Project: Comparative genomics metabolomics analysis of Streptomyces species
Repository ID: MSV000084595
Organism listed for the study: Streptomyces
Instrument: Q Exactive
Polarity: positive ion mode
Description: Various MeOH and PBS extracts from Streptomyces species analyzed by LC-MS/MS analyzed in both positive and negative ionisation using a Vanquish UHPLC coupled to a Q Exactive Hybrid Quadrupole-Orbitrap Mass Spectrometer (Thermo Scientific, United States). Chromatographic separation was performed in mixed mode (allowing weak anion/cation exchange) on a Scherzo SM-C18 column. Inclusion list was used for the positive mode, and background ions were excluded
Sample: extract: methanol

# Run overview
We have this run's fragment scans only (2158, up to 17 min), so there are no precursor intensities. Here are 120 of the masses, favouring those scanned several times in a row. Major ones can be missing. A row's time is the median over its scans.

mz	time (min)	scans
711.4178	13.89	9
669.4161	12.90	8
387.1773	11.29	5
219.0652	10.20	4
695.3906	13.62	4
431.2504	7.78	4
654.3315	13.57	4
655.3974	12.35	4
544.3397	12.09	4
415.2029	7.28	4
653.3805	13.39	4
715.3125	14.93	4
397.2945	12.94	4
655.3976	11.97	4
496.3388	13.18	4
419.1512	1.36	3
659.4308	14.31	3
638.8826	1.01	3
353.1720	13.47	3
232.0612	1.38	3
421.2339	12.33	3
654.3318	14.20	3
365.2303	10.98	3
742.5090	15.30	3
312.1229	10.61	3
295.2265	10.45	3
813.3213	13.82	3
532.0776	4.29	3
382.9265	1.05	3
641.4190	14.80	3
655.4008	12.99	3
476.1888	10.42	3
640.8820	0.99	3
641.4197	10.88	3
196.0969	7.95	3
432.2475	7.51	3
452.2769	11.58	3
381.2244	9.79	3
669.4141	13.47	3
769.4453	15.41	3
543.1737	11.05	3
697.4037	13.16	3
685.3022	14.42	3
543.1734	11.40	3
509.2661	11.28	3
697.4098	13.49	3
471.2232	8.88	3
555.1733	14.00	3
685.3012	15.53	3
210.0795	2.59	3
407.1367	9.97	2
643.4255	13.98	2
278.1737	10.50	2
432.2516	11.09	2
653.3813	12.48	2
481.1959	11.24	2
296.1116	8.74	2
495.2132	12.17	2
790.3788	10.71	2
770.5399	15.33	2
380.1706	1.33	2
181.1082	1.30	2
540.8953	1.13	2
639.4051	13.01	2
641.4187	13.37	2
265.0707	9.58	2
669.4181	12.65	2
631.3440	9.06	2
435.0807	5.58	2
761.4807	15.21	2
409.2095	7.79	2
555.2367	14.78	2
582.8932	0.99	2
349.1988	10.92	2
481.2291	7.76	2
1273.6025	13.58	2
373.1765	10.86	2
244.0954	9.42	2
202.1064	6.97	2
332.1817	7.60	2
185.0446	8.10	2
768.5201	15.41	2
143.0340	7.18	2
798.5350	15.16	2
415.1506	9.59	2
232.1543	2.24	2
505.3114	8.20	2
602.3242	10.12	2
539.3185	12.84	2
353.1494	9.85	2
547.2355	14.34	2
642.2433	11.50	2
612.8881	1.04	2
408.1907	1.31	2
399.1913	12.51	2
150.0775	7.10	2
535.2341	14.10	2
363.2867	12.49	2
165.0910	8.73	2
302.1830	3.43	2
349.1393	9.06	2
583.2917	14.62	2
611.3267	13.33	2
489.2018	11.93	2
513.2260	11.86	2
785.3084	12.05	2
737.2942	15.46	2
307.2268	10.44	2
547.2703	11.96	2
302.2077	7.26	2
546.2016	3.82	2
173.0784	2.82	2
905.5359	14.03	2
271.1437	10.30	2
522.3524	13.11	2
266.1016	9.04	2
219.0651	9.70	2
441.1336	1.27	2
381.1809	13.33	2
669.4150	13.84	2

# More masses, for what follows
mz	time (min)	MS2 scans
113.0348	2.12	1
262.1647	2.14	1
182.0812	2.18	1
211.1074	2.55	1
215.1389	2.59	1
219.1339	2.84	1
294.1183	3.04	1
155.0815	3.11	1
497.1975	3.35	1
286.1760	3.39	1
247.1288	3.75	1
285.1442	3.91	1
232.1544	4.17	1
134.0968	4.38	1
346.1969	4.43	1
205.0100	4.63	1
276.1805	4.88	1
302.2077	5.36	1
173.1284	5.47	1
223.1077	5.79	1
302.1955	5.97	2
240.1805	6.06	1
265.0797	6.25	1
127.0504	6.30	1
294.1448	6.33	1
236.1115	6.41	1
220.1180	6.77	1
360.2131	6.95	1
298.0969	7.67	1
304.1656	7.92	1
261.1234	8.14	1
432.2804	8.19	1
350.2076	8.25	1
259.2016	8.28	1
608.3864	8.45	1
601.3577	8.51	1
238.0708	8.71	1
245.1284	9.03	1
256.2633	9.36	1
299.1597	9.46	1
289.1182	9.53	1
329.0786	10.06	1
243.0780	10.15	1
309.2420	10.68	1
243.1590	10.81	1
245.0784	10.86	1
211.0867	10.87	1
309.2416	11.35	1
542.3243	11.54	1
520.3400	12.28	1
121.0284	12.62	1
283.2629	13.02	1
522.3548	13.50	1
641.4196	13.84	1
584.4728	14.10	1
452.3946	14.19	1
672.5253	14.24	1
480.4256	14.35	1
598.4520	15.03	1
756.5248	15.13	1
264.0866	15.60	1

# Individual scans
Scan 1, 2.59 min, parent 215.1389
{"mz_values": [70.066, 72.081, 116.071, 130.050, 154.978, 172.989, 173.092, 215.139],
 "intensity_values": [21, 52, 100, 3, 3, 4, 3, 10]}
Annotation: [M+H]+ of C10H18N2O3; probably Valylproline, CC(C)C(N)C(=O)N1CCCC1C(=O)O or a near isomer. Class: Carboxylic acids and derivatives.
Annotated peaks: 70.066 = C4H8N+ | 72.081 = C4H10N+ | 116.071 = C5H10NO2+ loss of C5H9NO | 215.139 = precursor

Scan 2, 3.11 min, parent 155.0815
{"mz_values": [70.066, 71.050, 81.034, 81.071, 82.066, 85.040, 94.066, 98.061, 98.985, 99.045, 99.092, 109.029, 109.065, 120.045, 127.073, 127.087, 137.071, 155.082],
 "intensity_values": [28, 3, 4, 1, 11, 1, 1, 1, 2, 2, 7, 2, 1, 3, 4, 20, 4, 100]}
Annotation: [M+H]+ of C7H10N2O2; probably Cyclo-prolylglycine, O=C1NCC(=O)N2CCCC12 or a near isomer. Class: Carboxylic acids and derivatives.
Annotated peaks: 70.066 = C4H8N+ loss of C3H3NO2 | 71.050 = C4H7O+ loss of C3H4N2O | 81.034 = C5H5O+ loss of C2H6N2O | 81.071 = C6H9+ loss of CH2N2O2 | 82.066 = C5H8N+ loss of C2H3NO2 | 94.066 = C6H8N+ loss of CH3NO2 | 98.061 = C5H8NO+ loss of C2H3NO | 99.045 = C5H7O2+ loss of C2H4N2 | 99.092 = C5H11N2+ loss of C2O2 | 109.029 = C6H5O2+ loss of CH6N2 | 120.045 = C7H6NO+ loss of H2O + NH3 | 127.087 = C6H11N2O+ loss of CO | 137.071 = C7H9N2O+ loss of H2O | 155.082 = precursor

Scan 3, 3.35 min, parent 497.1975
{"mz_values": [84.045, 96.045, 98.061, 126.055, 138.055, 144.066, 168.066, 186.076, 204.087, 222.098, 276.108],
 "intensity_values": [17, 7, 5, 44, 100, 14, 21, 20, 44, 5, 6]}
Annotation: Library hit: (NAG)(NAM)-None; C19H32N2O13; [M+H]+; CC(=O)NC1C(OC2C(CO)OC(O)C(NC(C)=O)C2OC(C)C(=O)O)OC(CO)C(O)C1O. Regioisomers cannot be ruled out by MS2. (Organic oxygen compounds / Organooxygen compounds).
Annotated peaks: 84.045 = C4H6NO+ | 98.061 = C5H8NO+ | 126.055 = C6H8NO2+ | 138.055 = C7H8NO2+ | 144.066 = C6H10NO3+ | 168.066 = C8H10NO3+ | 186.076 = C8H12NO4+ | 204.087 = C8H14NO5+ HexNAc oxonium | 276.108 = C11H18NO7+

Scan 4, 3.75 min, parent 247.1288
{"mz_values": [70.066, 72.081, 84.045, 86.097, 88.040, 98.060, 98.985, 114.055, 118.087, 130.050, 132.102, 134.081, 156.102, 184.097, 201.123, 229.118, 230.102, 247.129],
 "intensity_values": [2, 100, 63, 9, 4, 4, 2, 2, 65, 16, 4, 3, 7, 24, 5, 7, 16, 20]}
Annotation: Tentatively gamma-glutamylvaline, CC(C)C(NC(=O)CCC(N)C(=O)O)C(=O)O (C10H18N2O5, [M+H]+).
Annotated peaks: 72.081 = C4H10N+ | 84.045 = C4H6NO+ | 86.097 = C5H12N+ | 118.087 = C5H12NO2+ | 130.050 = C5H8NO3+ | 132.102 = C6H14NO2+ | 156.102 = C8H14NO2+ loss of C2H5NO3 | 184.097 = C9H14NO3+ loss of CH5NO2 | 201.123 = C9H17N2O3+ loss of CH2O2 | 229.118 = C10H17N2O4+ loss of H2O | 230.102 = C10H16NO5+ loss of NH3 | 247.129 = precursor
Ranked candidates for C10H18N2O5 [M+H]+: gamma-glutamylvaline, CC(C)C(NC(=O)CCC(N)C(=O)O)C(=O)O (0.61) | 2-amino-5-[[(1S)-1-carboxybutyl]amino]-5-oxopentanoic acid, CCCC(NC(=O)CCC(N)C(=O)O)C(=O)O (0.04) | something else (0.35)

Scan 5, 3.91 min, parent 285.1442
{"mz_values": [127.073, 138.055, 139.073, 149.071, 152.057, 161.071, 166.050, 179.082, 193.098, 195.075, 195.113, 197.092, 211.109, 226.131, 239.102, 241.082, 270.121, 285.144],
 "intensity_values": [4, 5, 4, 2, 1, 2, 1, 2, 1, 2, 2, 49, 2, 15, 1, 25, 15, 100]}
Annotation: Palythene, CC=CNC1=C(OC)C(=NCC(=O)O)CC(O)(CO)C1; C13H20N2O5, [M+H]+. No standard was run. Class: Carboxylic acids and derivatives.
Annotated peaks: 138.055 = C7H8NO2+ | 139.073 = C3H11N2O4+ | 149.071 = C8H9N2O+ | 195.113 = C10H15N2O2+ loss of C3H6O3 | 197.092 = C9H13N2O3+ loss of C4H8O2 | 226.131 = C11H18N2O3+• | 241.082 = C10H13N2O5+ loss of C3H8 | 270.121 = C12H18N2O5+• | 285.144 = precursor
Ranked candidates for C13H20N2O5 [M+H]+: Palythene, CC=CNC1=C(OC)C(=NCC(=O)O)CC(O)(CO)C1 (0.96) | something else (0.04)

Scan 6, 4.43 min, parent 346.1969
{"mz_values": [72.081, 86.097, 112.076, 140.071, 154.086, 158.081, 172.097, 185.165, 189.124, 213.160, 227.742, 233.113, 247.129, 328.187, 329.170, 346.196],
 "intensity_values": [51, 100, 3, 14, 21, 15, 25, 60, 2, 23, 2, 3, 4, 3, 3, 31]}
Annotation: [M+H]+ of C15H27N3O6; a weak lead is Leu-Asp-Val, CC(C)CC(N)C(=O)NC(CC(=O)O)C(=O)NC(C(=O)O)C(C)C or something close to it. Class: Polypeptides.
Annotated peaks: 72.081 = C4H10N+ | 86.097 = C5H12N+ | 140.071 = C7H10NO2+ | 154.086 = C8H12NO2+ | 158.081 = C7H12NO3+ | 172.097 = C8H14NO3+ | 185.165 = C10H21N2O+ | 213.160 = C11H21N2O2+ | 247.129 = C10H19N2O5+ loss of C5H9NO | 346.196 = precursor

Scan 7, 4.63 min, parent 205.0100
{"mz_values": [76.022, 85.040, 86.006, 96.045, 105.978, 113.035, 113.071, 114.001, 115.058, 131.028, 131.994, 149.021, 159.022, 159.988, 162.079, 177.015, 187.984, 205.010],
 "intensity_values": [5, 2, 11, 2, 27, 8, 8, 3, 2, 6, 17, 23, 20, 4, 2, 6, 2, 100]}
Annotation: [M+H]+ of C6H8N2O2S2; a weak lead is 3,4-dithia-7,9-diazabicyclo[4.2.2]decane-8,10-dione, O=C1NC2CSSCC1NC2=O or something close to it.
Annotated peaks: 76.022 = C2H6NS+ | 85.040 = C3H5N2O+ | 86.006 = C3H4NS+ | 96.045 = C5H6NO+ | 105.978 = C2H4NS2+ loss of C4H5NO2 | 113.035 = C4H5N2O2+ loss of C2H4S2 | 113.071 = C5H9N2O+ loss of COS2 | 114.001 = C4H4NOS+ loss of C2H5NOS | 131.028 = C4H7N2OS+ loss of C2H2OS | 131.994 = C4H6NS2+ loss of C2H3NO2 | 149.021 = C4H9N2S2+ loss of C2O2 | 159.022 = C5H7N2O2S+ loss of CH2S | 159.988 = C5H6NOS2+ loss of CH3NO | 177.015 = C5H9N2OS2+ loss of CO | 187.984 = C6H6NO2S2+ loss of NH3 | 205.010 = precursor

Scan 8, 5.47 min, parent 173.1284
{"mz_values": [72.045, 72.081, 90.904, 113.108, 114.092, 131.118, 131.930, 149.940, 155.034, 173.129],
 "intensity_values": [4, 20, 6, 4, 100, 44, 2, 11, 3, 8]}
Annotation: [M+H]+, C8H16N2O2, CC(=O)NCCCCNC(C)=O, N-(4-acetamidobutyl)acetamide [level 2].
Annotated peaks: 72.045 = C3H6NO+ | 72.081 = C4H10N+ | 113.108 = C6H13N2+ loss of C2H4O2 | 114.092 = C6H12NO+ loss of C2H5NO | 131.118 = C6H15N2O+ loss of C2H2O | 173.129 = precursor

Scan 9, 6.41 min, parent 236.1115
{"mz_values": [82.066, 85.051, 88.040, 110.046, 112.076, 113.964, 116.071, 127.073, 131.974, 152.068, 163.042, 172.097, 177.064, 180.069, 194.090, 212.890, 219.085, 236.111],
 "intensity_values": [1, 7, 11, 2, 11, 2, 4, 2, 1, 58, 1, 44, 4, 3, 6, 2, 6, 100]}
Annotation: [M+H]+ of C6H9N11; a weak lead is Nc1nc(N)nc(Nc2nc(N)nc(N)n2)n1 or something close to it. Class: Triazines.
Ranked candidates for C6H9N11 [M+H]+: Nc1nc(N)nc(Nc2nc(N)nc(N)n2)n1 (0.41) | something else (0.59)

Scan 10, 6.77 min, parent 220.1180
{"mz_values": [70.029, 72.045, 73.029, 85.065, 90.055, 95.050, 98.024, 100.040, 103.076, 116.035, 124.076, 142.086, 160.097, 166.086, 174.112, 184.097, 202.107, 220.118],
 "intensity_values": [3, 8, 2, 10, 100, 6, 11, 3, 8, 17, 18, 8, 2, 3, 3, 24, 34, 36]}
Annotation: Putatively pantothenic acid (C9H17NO5, [M+H]+): CC(C)(CO)C(O)C(=O)NCCC(=O)O.
Annotated peaks: 70.029 = C3H4NO+ | 72.045 = C3H6NO+ | 73.029 = C3H5O2+ | 85.065 = C5H9O+ | 90.055 = C3H8NO2+ | 95.050 = C6H7O+ | 98.024 = C4H4NO2+ | 100.040 = C4H6NO2+ | 103.076 = C5H11O2+ | 116.035 = C4H6NO3+ | 124.076 = C7H10NO+ | 142.086 = C7H12NO2+ loss of C2H6O3 | 160.097 = C7H14NO3+ loss of C2H4O2 | 166.086 = C9H12NO2+ loss of 3 H2O | 174.112 = C8H16NO3+ loss of CH2O2 | 184.097 = C9H14NO3+ loss of 2 H2O | 202.107 = C9H16NO4+ loss of H2O | 220.118 = precursor

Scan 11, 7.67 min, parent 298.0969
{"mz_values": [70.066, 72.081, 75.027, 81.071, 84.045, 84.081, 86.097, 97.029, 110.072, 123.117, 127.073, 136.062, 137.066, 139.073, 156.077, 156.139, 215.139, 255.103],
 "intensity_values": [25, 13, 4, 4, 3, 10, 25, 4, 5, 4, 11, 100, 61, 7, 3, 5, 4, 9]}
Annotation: Likely 5'-methylthioadenosine, CSCC1OC(n2cnc3c(N)ncnc32)C(O)C1O (C11H15N5O3S, [M+H]+).
Annotated peaks: 70.066 = C4H8N+ | 72.081 = C4H10N+ | 75.027 = C3H7S+ | 84.081 = C5H10N+ | 86.097 = C5H12N+ | 110.072 = C5H8N3+ | 136.062 = C5H6N5+ protonated adenine
Ranked candidates for C11H15N5O3S [M+H]+: 5'-methylthioadenosine, CSCC1OC(n2cnc3c(N)ncnc32)C(O)C1O (0.84) | something else (0.16)

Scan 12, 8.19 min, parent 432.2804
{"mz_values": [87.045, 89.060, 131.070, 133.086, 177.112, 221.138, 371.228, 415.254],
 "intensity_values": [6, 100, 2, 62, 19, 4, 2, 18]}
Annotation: Likely Nonaethylene glycol, OCCOCCOCCOCCOCCOCCOCCOCCOCCO (C18H38O10, [M+NH4]+).
Annotated peaks: 87.045 = C4H7O2+ | 89.060 = C4H9O2+ | 133.086 = C6H13O3+ | 177.112 = C8H17O4+ | 415.254 = C18H39O10+ loss of NH3
Ranked candidates for C18H38O10 [M+NH4]+: Nonaethylene glycol, OCCOCCOCCOCCOCCOCCOCCOCCOCCO (0.88) | something else (0.12)

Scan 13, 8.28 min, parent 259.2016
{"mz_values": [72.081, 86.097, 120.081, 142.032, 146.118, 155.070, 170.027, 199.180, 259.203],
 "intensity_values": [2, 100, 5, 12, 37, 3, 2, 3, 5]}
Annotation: [M+H]+ of C13H26N2O3; a weak lead is Leu-leu-ome, COC(=O)C(CC(C)C)NC(=O)C(N)CC(C)C or something close to it. Class: Carboxylic acids and derivatives.
Annotated peaks: 86.097 = C5H12N+ | 120.081 = C8H10N+ | 146.118 = C7H16NO2+ | 259.203 = precursor

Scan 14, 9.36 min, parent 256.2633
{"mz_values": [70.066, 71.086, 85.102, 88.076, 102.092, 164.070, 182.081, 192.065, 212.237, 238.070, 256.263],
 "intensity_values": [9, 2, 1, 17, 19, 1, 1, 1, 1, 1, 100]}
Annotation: [M+H]+ of C16H33NO; a weak lead is 4-Dodecylmorpholine, CCCCCCCCCCCCN1CCOCC1 or something close to it. Class: Organonitrogen compounds.
Annotated peaks: 70.066 = C4H8N+ | 71.086 = C5H11+ | 88.076 = C4H10NO+ | 102.092 = C5H12NO+ | 256.263 = precursor

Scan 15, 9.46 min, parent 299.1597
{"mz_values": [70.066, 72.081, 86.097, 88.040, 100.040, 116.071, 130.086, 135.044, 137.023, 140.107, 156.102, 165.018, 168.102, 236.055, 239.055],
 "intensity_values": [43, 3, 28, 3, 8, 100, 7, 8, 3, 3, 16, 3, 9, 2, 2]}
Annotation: [M+H]+ of C14H22N2O5; a weak lead is CCC(C)C(NC(=O)C1CO1)C(=O)N1CCCC1C(=O)O or something close to it. Class: Carboxylic acids and derivatives.
Annotated peaks: 70.066 = C4H8N+ | 86.097 = C5H12N+ | 100.040 = C4H6NO2+ | 116.071 = C5H10NO2+ | 130.086 = C6H12NO2+ | 135.044 = C8H7O2+ | 156.102 = C8H14NO2+ | 168.102 = C9H14NO2+
Ranked candidates for C14H22N2O5 [M+H]+: CCC(C)C(NC(=O)C1CO1)C(=O)N1CCCC1C(=O)O (0.16) | CCC(C)C(NC(=O)C(C)=O)C(=O)N1CCCC1C(=O)O (in silico) (0.03) | something else (0.81)

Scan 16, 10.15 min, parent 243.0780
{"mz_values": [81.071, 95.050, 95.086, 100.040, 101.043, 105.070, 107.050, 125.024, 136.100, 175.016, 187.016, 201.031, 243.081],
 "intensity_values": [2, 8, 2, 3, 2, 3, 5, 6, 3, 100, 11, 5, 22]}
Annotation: Tentatively CC1(C)COP(=O)(Oc2ccccc2)OC1 (C11H15O4P, [M+H]+). Class: Organic phosphoric acids and derivatives.
Annotated peaks: 95.050 = C6H7O+ | 107.050 = C7H7O+ | 175.016 = C6H8O4P+ loss of C5H8 | 187.016 = C7H8O4P+ loss of C4H8 | 201.031 = C8H10O4P+ loss of C3H6 | 243.081 = precursor
Ranked candidates for C11H15O4P [M+H]+: CC1(C)COP(=O)(Oc2ccccc2)OC1 (0.50) | something else (0.50)

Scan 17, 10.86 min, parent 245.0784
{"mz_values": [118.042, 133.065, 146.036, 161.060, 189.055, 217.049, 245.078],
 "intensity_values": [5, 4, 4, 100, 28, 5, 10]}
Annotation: [M+Na]+ of C12H14O4; a weak lead is Diethyl phthalate, CCOC(=O)c1ccccc1C(=O)OCC or something close to it. This ion alone may not settle the call.
Annotated peaks: 133.065 = C9H9O+ | 161.060 = C10H9O2+ loss of C2H5NaO2 | 189.055 = C11H9O3+ | 245.078 = precursor

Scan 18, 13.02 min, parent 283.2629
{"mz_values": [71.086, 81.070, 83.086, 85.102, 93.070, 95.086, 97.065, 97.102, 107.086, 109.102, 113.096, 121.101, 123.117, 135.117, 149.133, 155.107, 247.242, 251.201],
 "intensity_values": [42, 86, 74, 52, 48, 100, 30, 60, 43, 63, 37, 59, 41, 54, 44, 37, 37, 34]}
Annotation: [M+H]+ of C18H34O2. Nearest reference: FA 18:1; the fit is partial. Belongs to fatty acid.
Annotated peaks: 71.086 = C5H11+ | 81.070 = C6H9+ | 83.086 = C6H11+ | 85.102 = C6H13+ | 93.070 = C7H9+ | 95.086 = C7H11+ | 97.065 = C6H9O+ | 97.102 = C7H13+ | 107.086 = C8H11+ | 109.102 = C8H13+ | 113.096 = C7H13O+ | 121.101 = C9H13+ | 123.117 = C9H15+ | 135.117 = C10H15+ | 149.133 = C11H17+ | 247.242 = C18H31+ loss of 2 H2O

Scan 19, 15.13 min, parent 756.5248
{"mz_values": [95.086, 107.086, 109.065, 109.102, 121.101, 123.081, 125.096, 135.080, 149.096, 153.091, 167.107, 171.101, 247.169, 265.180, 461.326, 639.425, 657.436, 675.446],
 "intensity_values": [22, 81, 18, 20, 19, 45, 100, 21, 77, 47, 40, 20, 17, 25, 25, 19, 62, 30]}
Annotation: [M+NH4]+ of C41H70O11; a weak lead is COCC1(O)OC(C2CC(C)C(C3(C)CCC(C4(C)CC(C)C5(OC(CC6CCC(C)C(C(C)C(=O)O)O6)CC(OC)C5C)O4)O3)O2)C(C)CC1C or something close to it.
Annotated peaks: 95.086 = C7H11+ | 107.086 = C8H11+ | 109.065 = C7H9O+ | 109.102 = C8H13+ | 121.101 = C9H13+ | 123.081 = C8H11O+ | 125.096 = C8H13O+ | 135.080 = C9H11O+ | 149.096 = C10H13O+ | 153.091 = C9H13O2+ | 167.107 = C10H15O2+ | 171.101 = C9H15O3+ | 247.169 = C16H23O2+ | 265.180 = C16H25O3+ | 657.436 = C39H61O8+

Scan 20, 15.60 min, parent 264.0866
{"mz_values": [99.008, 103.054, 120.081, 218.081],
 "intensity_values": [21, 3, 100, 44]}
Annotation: Likely O=C(O)C=CC(=O)NC(Cc1ccccc1)C(=O)O (C13H13NO5, [M+H]+). Class: Carboxylic acids and derivatives.
Annotated peaks: 99.008 = C4H3O3+ | 120.081 = C8H10N+ phenylalanine immonium | 218.081 = C12H12NO3+ loss of CH2O2
Ranked candidates for C13H13NO5 [M+H]+: O=C(O)C=CC(=O)NC(Cc1ccccc1)C(=O)O (0.77) | something else (0.23)

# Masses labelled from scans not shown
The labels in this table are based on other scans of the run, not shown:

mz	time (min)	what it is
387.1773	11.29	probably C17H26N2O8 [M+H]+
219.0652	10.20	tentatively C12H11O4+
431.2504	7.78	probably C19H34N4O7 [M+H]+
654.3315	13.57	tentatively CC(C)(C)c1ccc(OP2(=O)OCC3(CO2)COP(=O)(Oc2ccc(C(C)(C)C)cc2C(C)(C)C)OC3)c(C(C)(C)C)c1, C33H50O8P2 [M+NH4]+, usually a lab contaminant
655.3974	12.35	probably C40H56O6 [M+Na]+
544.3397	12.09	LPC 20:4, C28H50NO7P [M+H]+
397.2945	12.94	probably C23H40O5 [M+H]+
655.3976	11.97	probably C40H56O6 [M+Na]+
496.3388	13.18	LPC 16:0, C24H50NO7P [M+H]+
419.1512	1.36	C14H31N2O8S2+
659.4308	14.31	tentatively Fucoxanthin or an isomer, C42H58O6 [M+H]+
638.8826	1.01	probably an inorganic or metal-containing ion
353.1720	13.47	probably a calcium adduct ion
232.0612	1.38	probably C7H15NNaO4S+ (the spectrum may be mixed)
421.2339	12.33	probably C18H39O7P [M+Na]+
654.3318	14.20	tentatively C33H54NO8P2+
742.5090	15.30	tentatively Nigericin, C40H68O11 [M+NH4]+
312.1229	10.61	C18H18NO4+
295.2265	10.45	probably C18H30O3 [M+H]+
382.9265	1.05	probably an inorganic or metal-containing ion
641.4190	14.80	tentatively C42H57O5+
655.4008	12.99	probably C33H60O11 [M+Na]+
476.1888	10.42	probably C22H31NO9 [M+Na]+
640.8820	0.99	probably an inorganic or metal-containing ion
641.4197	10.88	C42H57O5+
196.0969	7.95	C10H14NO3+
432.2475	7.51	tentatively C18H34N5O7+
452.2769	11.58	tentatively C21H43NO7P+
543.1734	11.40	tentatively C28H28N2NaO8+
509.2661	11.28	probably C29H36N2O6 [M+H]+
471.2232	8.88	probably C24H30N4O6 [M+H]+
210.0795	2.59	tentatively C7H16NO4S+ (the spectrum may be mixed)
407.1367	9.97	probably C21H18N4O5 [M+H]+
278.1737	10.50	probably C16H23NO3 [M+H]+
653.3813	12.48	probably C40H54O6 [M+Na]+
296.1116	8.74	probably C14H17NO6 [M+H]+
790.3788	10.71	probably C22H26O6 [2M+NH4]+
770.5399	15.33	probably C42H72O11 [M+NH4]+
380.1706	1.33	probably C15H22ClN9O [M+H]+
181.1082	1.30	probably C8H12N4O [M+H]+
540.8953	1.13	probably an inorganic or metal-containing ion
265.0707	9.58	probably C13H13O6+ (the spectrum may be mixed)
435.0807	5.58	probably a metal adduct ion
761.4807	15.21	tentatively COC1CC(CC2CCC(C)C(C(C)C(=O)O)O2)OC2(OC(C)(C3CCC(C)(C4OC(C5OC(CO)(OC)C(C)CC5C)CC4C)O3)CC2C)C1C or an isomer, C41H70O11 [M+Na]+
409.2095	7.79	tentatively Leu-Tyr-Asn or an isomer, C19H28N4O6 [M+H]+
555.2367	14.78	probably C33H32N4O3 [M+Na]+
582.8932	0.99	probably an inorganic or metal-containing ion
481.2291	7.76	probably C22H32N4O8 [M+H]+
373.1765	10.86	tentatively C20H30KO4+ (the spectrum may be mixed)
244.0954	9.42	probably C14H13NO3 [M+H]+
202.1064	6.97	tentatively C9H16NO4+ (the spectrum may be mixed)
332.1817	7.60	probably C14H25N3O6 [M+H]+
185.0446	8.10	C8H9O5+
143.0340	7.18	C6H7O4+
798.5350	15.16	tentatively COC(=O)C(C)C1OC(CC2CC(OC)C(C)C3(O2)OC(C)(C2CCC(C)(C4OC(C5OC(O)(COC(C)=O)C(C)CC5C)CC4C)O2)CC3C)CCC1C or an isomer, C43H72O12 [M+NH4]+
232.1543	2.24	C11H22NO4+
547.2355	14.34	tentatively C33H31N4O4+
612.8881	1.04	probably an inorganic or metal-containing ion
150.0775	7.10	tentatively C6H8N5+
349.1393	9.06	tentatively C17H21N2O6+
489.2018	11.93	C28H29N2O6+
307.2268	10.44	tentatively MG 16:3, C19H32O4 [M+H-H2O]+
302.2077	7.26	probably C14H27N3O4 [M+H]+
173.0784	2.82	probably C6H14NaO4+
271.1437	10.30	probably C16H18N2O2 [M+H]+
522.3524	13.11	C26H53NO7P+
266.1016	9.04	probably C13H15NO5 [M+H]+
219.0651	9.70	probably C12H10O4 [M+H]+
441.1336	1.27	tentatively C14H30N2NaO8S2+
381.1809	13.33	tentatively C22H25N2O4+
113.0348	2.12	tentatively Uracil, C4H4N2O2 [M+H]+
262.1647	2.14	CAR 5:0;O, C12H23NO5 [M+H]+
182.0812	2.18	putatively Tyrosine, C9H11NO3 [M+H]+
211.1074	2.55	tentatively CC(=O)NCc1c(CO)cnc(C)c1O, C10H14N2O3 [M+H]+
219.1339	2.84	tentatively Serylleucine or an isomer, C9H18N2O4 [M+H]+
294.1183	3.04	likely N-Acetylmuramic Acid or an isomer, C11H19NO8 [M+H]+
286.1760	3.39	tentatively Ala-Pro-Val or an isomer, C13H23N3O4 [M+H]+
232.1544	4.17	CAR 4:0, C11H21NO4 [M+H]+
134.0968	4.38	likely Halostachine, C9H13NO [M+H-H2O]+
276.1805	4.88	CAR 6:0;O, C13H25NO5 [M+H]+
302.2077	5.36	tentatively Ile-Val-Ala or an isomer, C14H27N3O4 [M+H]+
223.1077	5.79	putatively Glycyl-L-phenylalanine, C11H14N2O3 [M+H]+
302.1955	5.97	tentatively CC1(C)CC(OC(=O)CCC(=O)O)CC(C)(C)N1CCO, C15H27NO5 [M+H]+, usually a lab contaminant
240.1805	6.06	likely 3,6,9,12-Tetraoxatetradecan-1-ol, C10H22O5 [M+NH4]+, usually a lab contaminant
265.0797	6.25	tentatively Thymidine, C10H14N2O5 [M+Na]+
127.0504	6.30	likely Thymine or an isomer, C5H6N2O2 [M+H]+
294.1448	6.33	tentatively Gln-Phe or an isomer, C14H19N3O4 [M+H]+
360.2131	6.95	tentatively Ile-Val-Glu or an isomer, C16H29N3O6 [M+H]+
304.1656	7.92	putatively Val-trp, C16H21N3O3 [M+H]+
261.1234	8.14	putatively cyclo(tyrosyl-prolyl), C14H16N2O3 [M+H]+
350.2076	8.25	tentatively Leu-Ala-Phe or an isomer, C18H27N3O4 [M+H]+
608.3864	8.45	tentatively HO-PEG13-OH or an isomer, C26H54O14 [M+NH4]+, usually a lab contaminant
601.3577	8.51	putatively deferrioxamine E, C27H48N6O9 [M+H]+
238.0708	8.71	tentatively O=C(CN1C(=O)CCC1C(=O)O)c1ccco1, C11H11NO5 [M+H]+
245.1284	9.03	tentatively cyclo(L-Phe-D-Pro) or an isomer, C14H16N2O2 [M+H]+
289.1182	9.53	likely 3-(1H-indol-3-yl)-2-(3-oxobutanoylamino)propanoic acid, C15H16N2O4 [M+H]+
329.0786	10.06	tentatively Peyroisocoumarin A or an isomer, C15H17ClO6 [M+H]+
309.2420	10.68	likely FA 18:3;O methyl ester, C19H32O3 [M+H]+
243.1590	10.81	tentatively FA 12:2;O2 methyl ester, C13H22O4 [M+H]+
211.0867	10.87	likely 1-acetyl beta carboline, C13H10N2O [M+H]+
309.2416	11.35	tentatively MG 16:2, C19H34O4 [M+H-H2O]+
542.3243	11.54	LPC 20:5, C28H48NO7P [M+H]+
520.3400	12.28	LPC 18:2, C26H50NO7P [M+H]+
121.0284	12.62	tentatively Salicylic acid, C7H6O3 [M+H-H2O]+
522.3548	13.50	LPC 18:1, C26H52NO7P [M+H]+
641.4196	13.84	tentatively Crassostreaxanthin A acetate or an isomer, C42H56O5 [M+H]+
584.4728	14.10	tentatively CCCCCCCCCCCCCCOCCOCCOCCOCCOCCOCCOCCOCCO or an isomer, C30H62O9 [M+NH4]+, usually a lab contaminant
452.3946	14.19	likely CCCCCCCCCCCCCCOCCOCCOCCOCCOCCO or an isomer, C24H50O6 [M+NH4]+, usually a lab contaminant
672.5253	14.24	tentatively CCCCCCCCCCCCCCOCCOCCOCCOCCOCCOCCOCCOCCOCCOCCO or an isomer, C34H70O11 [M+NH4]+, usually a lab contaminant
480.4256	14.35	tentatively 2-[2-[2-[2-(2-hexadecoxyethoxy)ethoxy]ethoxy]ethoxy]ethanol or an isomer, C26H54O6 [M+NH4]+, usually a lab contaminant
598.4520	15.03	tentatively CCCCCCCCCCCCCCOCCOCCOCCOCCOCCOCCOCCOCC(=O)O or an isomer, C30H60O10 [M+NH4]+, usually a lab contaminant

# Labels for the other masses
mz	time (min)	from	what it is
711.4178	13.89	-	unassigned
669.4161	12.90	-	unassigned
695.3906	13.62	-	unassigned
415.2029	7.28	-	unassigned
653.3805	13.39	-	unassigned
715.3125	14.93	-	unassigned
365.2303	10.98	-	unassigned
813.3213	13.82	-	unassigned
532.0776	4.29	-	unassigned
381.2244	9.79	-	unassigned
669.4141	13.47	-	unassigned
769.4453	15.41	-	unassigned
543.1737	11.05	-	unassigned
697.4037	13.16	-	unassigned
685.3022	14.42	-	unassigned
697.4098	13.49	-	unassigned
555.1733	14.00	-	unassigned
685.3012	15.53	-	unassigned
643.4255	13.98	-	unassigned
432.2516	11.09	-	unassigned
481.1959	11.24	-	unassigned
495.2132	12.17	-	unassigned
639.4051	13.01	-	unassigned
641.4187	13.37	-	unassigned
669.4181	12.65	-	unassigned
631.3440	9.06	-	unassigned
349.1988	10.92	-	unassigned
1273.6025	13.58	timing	probably [2M+H]+ of the molecule that gives 654.3315 (C33H50O8P2), usually a lab contaminant
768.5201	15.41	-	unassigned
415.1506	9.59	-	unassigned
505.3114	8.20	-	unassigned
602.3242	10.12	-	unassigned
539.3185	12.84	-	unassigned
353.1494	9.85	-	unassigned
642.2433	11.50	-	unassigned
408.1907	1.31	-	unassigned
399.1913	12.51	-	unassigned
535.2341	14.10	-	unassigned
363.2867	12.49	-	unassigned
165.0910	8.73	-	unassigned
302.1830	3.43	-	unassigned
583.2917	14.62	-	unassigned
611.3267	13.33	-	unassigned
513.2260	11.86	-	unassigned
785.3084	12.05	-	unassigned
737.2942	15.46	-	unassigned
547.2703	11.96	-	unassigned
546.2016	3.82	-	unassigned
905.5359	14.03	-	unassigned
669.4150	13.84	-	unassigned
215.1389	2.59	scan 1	likely Valylproline or an isomer, C10H18N2O3 [M+H]+
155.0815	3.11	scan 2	likely Cyclo-prolylglycine or an isomer, C7H10N2O2 [M+H]+
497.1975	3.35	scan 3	putatively (NAG)(NAM)-None, C19H32N2O13 [M+H]+
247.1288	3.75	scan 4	tentatively gamma-glutamylvaline, C10H18N2O5 [M+H]+
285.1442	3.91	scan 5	Palythene, C13H20N2O5 [M+H]+
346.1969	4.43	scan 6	tentatively Leu-Asp-Val or an isomer, C15H27N3O6 [M+H]+
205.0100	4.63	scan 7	tentatively 3,4-dithia-7,9-diazabicyclo[4.2.2]decane-8,10-dione or an isomer, C6H8N2O2S2 [M+H]+
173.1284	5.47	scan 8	putatively N-(4-acetamidobutyl)acetamide, C8H16N2O2 [M+H]+
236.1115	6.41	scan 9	tentatively Nc1nc(N)nc(Nc2nc(N)nc(N)n2)n1 or an isomer, C6H9N11 [M+H]+
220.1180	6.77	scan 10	putatively pantothenic acid, C9H17NO5 [M+H]+
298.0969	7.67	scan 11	likely 5'-methylthioadenosine, C11H15N5O3S [M+H]+
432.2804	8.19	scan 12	likely Nonaethylene glycol, C18H38O10 [M+NH4]+, usually a lab contaminant
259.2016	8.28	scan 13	tentatively Leu-leu-ome or an isomer, C13H26N2O3 [M+H]+
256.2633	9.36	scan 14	tentatively 4-Dodecylmorpholine or an isomer, C16H33NO [M+H]+, usually a lab contaminant
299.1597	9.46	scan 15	tentatively CCC(C)C(NC(=O)C1CO1)C(=O)N1CCCC1C(=O)O or an isomer, C14H22N2O5 [M+H]+
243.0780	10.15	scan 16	tentatively CC1(C)COP(=O)(Oc2ccccc2)OC1, C11H15O4P [M+H]+, usually a lab contaminant
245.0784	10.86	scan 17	tentatively Diethyl phthalate or an isomer, C12H14O4 [M+Na]+, usually a lab contaminant
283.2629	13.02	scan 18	tentatively FA 18:1 or an isomer, C18H34O2 [M+H]+
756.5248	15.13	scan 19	tentatively COCC1(O)OC(C2CC(C)C(C3(C)CCC(C4(C)CC(C)C5(OC(CC6CCC(C)C(C(C)C(=O)O)O6)CC(OC)C5C)O4)O3)O2)C(C)CC1C or an isomer, C41H70O11 [M+NH4]+
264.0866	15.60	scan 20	likely O=C(O)C=CC(=O)NC(Cc1ccccc1)C(=O)O, C13H13NO5 [M+H]+

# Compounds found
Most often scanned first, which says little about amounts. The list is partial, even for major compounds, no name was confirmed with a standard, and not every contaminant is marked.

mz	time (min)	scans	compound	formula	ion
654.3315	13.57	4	tentatively CC(C)(C)c1ccc(OP2(=O)OCC3(CO2)COP(=O)(Oc2ccc(C(C)(C)C)cc2C(C)(C)C)OC3)c(C(C)(C)C)c1, usually a lab contaminant	C33H50O8P2	[M+NH4]+
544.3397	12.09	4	LPC 20:4	C28H50NO7P	[M+H]+
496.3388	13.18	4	LPC 16:0	C24H50NO7P	[M+H]+
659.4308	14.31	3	tentatively Fucoxanthin or an isomer	C42H58O6	[M+H]+
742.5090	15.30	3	tentatively Nigericin	C40H68O11	[M+NH4]+
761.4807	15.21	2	tentatively COC1CC(CC2CCC(C)C(C(C)C(=O)O)O2)OC2(OC(C)(C3CCC(C)(C4OC(C5OC(CO)(OC)C(C)CC5C)CC4C)O3)CC2C)C1C or an isomer	C41H70O11	[M+Na]+
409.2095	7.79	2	tentatively Leu-Tyr-Asn or an isomer	C19H28N4O6	[M+H]+
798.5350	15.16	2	tentatively COC(=O)C(C)C1OC(CC2CC(OC)C(C)C3(O2)OC(C)(C2CCC(C)(C4OC(C5OC(O)(COC(C)=O)C(C)CC5C)CC4C)O2)CC3C)CCC1C or an isomer	C43H72O12	[M+NH4]+
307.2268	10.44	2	tentatively MG 16:3	C19H32O4	[M+H-H2O]+
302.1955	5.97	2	tentatively CC1(C)CC(OC(=O)CCC(=O)O)CC(C)(C)N1CCO, usually a lab contaminant	C15H27NO5	[M+H]+
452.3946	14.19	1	likely CCCCCCCCCCCCCCOCCOCCOCCOCCOCCO or an isomer, usually a lab contaminant	C24H50O6	[M+NH4]+
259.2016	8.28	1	tentatively Leu-leu-ome or an isomer	C13H26N2O3	[M+H]+
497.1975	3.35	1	putatively (NAG)(NAM)-None	C19H32N2O13	[M+H]+
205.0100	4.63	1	tentatively 3,4-dithia-7,9-diazabicyclo[4.2.2]decane-8,10-dione or an isomer	C6H8N2O2S2	[M+H]+
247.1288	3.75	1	tentatively gamma-glutamylvaline	C10H18N2O5	[M+H]+
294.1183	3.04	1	likely N-Acetylmuramic Acid or an isomer	C11H19NO8	[M+H]+
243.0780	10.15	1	tentatively CC1(C)COP(=O)(Oc2ccccc2)OC1, usually a lab contaminant	C11H15O4P	[M+H]+
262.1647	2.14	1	CAR 5:0;O	C12H23NO5	[M+H]+
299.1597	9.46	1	tentatively CCC(C)C(NC(=O)C1CO1)C(=O)N1CCCC1C(=O)O or an isomer	C14H22N2O5	[M+H]+
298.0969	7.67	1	likely 5'-methylthioadenosine	C11H15N5O3S	[M+H]+
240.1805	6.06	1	likely 3,6,9,12-Tetraoxatetradecan-1-ol, usually a lab contaminant	C10H22O5	[M+NH4]+
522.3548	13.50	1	LPC 18:1	C26H52NO7P	[M+H]+
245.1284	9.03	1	tentatively cyclo(L-Phe-D-Pro) or an isomer	C14H16N2O2	[M+H]+
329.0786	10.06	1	tentatively Peyroisocoumarin A or an isomer	C15H17ClO6	[M+H]+
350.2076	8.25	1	tentatively Leu-Ala-Phe or an isomer	C18H27N3O4	[M+H]+
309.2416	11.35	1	tentatively MG 16:2	C19H34O4	[M+H-H2O]+
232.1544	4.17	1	CAR 4:0	C11H21NO4	[M+H]+
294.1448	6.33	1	tentatively Gln-Phe or an isomer	C14H19N3O4	[M+H]+
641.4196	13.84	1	tentatively Crassostreaxanthin A acetate or an isomer	C42H56O5	[M+H]+
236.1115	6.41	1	tentatively Nc1nc(N)nc(Nc2nc(N)nc(N)n2)n1 or an isomer	C6H9N11	[M+H]+
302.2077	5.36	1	tentatively Ile-Val-Ala or an isomer	C14H27N3O4	[M+H]+
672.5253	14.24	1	tentatively CCCCCCCCCCCCCCOCCOCCOCCOCCOCCOCCOCCOCCOCCOCCO or an isomer, usually a lab contaminant	C34H70O11	[M+NH4]+
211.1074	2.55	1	tentatively CC(=O)NCc1c(CO)cnc(C)c1O	C10H14N2O3	[M+H]+
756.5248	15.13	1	tentatively COCC1(O)OC(C2CC(C)C(C3(C)CCC(C4(C)CC(C)C5(OC(CC6CCC(C)C(C(C)C(=O)O)O6)CC(OC)C5C)O4)O3)O2)C(C)CC1C or an isomer	C41H70O11	[M+NH4]+
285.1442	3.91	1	Palythene	C13H20N2O5	[M+H]+
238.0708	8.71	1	tentatively O=C(CN1C(=O)CCC1C(=O)O)c1ccco1	C11H11NO5	[M+H]+
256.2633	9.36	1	tentatively 4-Dodecylmorpholine or an isomer, usually a lab contaminant	C16H33NO	[M+H]+
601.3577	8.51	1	putatively deferrioxamine E	C27H48N6O9	[M+H]+
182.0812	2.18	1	putatively Tyrosine	C9H11NO3	[M+H]+
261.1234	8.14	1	putatively cyclo(tyrosyl-prolyl)	C14H16N2O3	[M+H]+
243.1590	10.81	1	tentatively FA 12:2;O2 methyl ester	C13H22O4	[M+H]+
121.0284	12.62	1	tentatively Salicylic acid	C7H6O3	[M+H-H2O]+
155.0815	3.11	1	likely Cyclo-prolylglycine or an isomer	C7H10N2O2	[M+H]+
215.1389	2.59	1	likely Valylproline or an isomer	C10H18N2O3	[M+H]+
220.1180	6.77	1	putatively pantothenic acid	C9H17NO5	[M+H]+
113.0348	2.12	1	tentatively Uracil	C4H4N2O2	[M+H]+
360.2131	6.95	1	tentatively Ile-Val-Glu or an isomer	C16H29N3O6	[M+H]+
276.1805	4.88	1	CAR 6:0;O	C13H25NO5	[M+H]+
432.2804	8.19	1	likely Nonaethylene glycol, usually a lab contaminant	C18H38O10	[M+NH4]+
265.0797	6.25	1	tentatively Thymidine	C10H14N2O5	[M+Na]+
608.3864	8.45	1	tentatively HO-PEG13-OH or an isomer, usually a lab contaminant	C26H54O14	[M+NH4]+
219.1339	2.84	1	tentatively Serylleucine or an isomer	C9H18N2O4	[M+H]+
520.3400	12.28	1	LPC 18:2	C26H50NO7P	[M+H]+
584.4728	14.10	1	tentatively CCCCCCCCCCCCCCOCCOCCOCCOCCOCCOCCOCCOCCO or an isomer, usually a lab contaminant	C30H62O9	[M+NH4]+
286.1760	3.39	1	tentatively Ala-Pro-Val or an isomer	C13H23N3O4	[M+H]+
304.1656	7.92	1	putatively Val-trp	C16H21N3O3	[M+H]+
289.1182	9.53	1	likely 3-(1H-indol-3-yl)-2-(3-oxobutanoylamino)propanoic acid	C15H16N2O4	[M+H]+
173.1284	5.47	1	putatively N-(4-acetamidobutyl)acetamide	C8H16N2O2	[M+H]+
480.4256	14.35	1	tentatively 2-[2-[2-[2-(2-hexadecoxyethoxy)ethoxy]ethoxy]ethoxy]ethanol or an isomer, usually a lab contaminant	C26H54O6	[M+NH4]+
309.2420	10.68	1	likely FA 18:3;O methyl ester	C19H32O3	[M+H]+
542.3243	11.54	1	LPC 20:5	C28H48NO7P	[M+H]+
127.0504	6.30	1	likely Thymine or an isomer	C5H6N2O2	[M+H]+
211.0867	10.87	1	likely 1-acetyl beta carboline	C13H10N2O	[M+H]+
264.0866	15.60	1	likely O=C(O)C=CC(=O)NC(Cc1ccccc1)C(=O)O	C13H13NO5	[M+H]+
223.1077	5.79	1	putatively Glycyl-L-phenylalanine	C11H14N2O3	[M+H]+
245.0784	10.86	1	tentatively Diethyl phthalate or an isomer, usually a lab contaminant	C12H14O4	[M+Na]+
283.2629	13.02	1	tentatively FA 18:1 or an isomer	C18H34O2	[M+H]+
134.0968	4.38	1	likely Halostachine	C9H13NO	[M+H-H2O]+
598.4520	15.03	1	tentatively CCCCCCCCCCCCCCOCCOCCOCCOCCOCCOCCOCCOCC(=O)O or an isomer, usually a lab contaminant	C30H60O10	[M+NH4]+
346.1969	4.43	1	tentatively Leu-Asp-Val or an isomer	C15H27N3O6	[M+H]+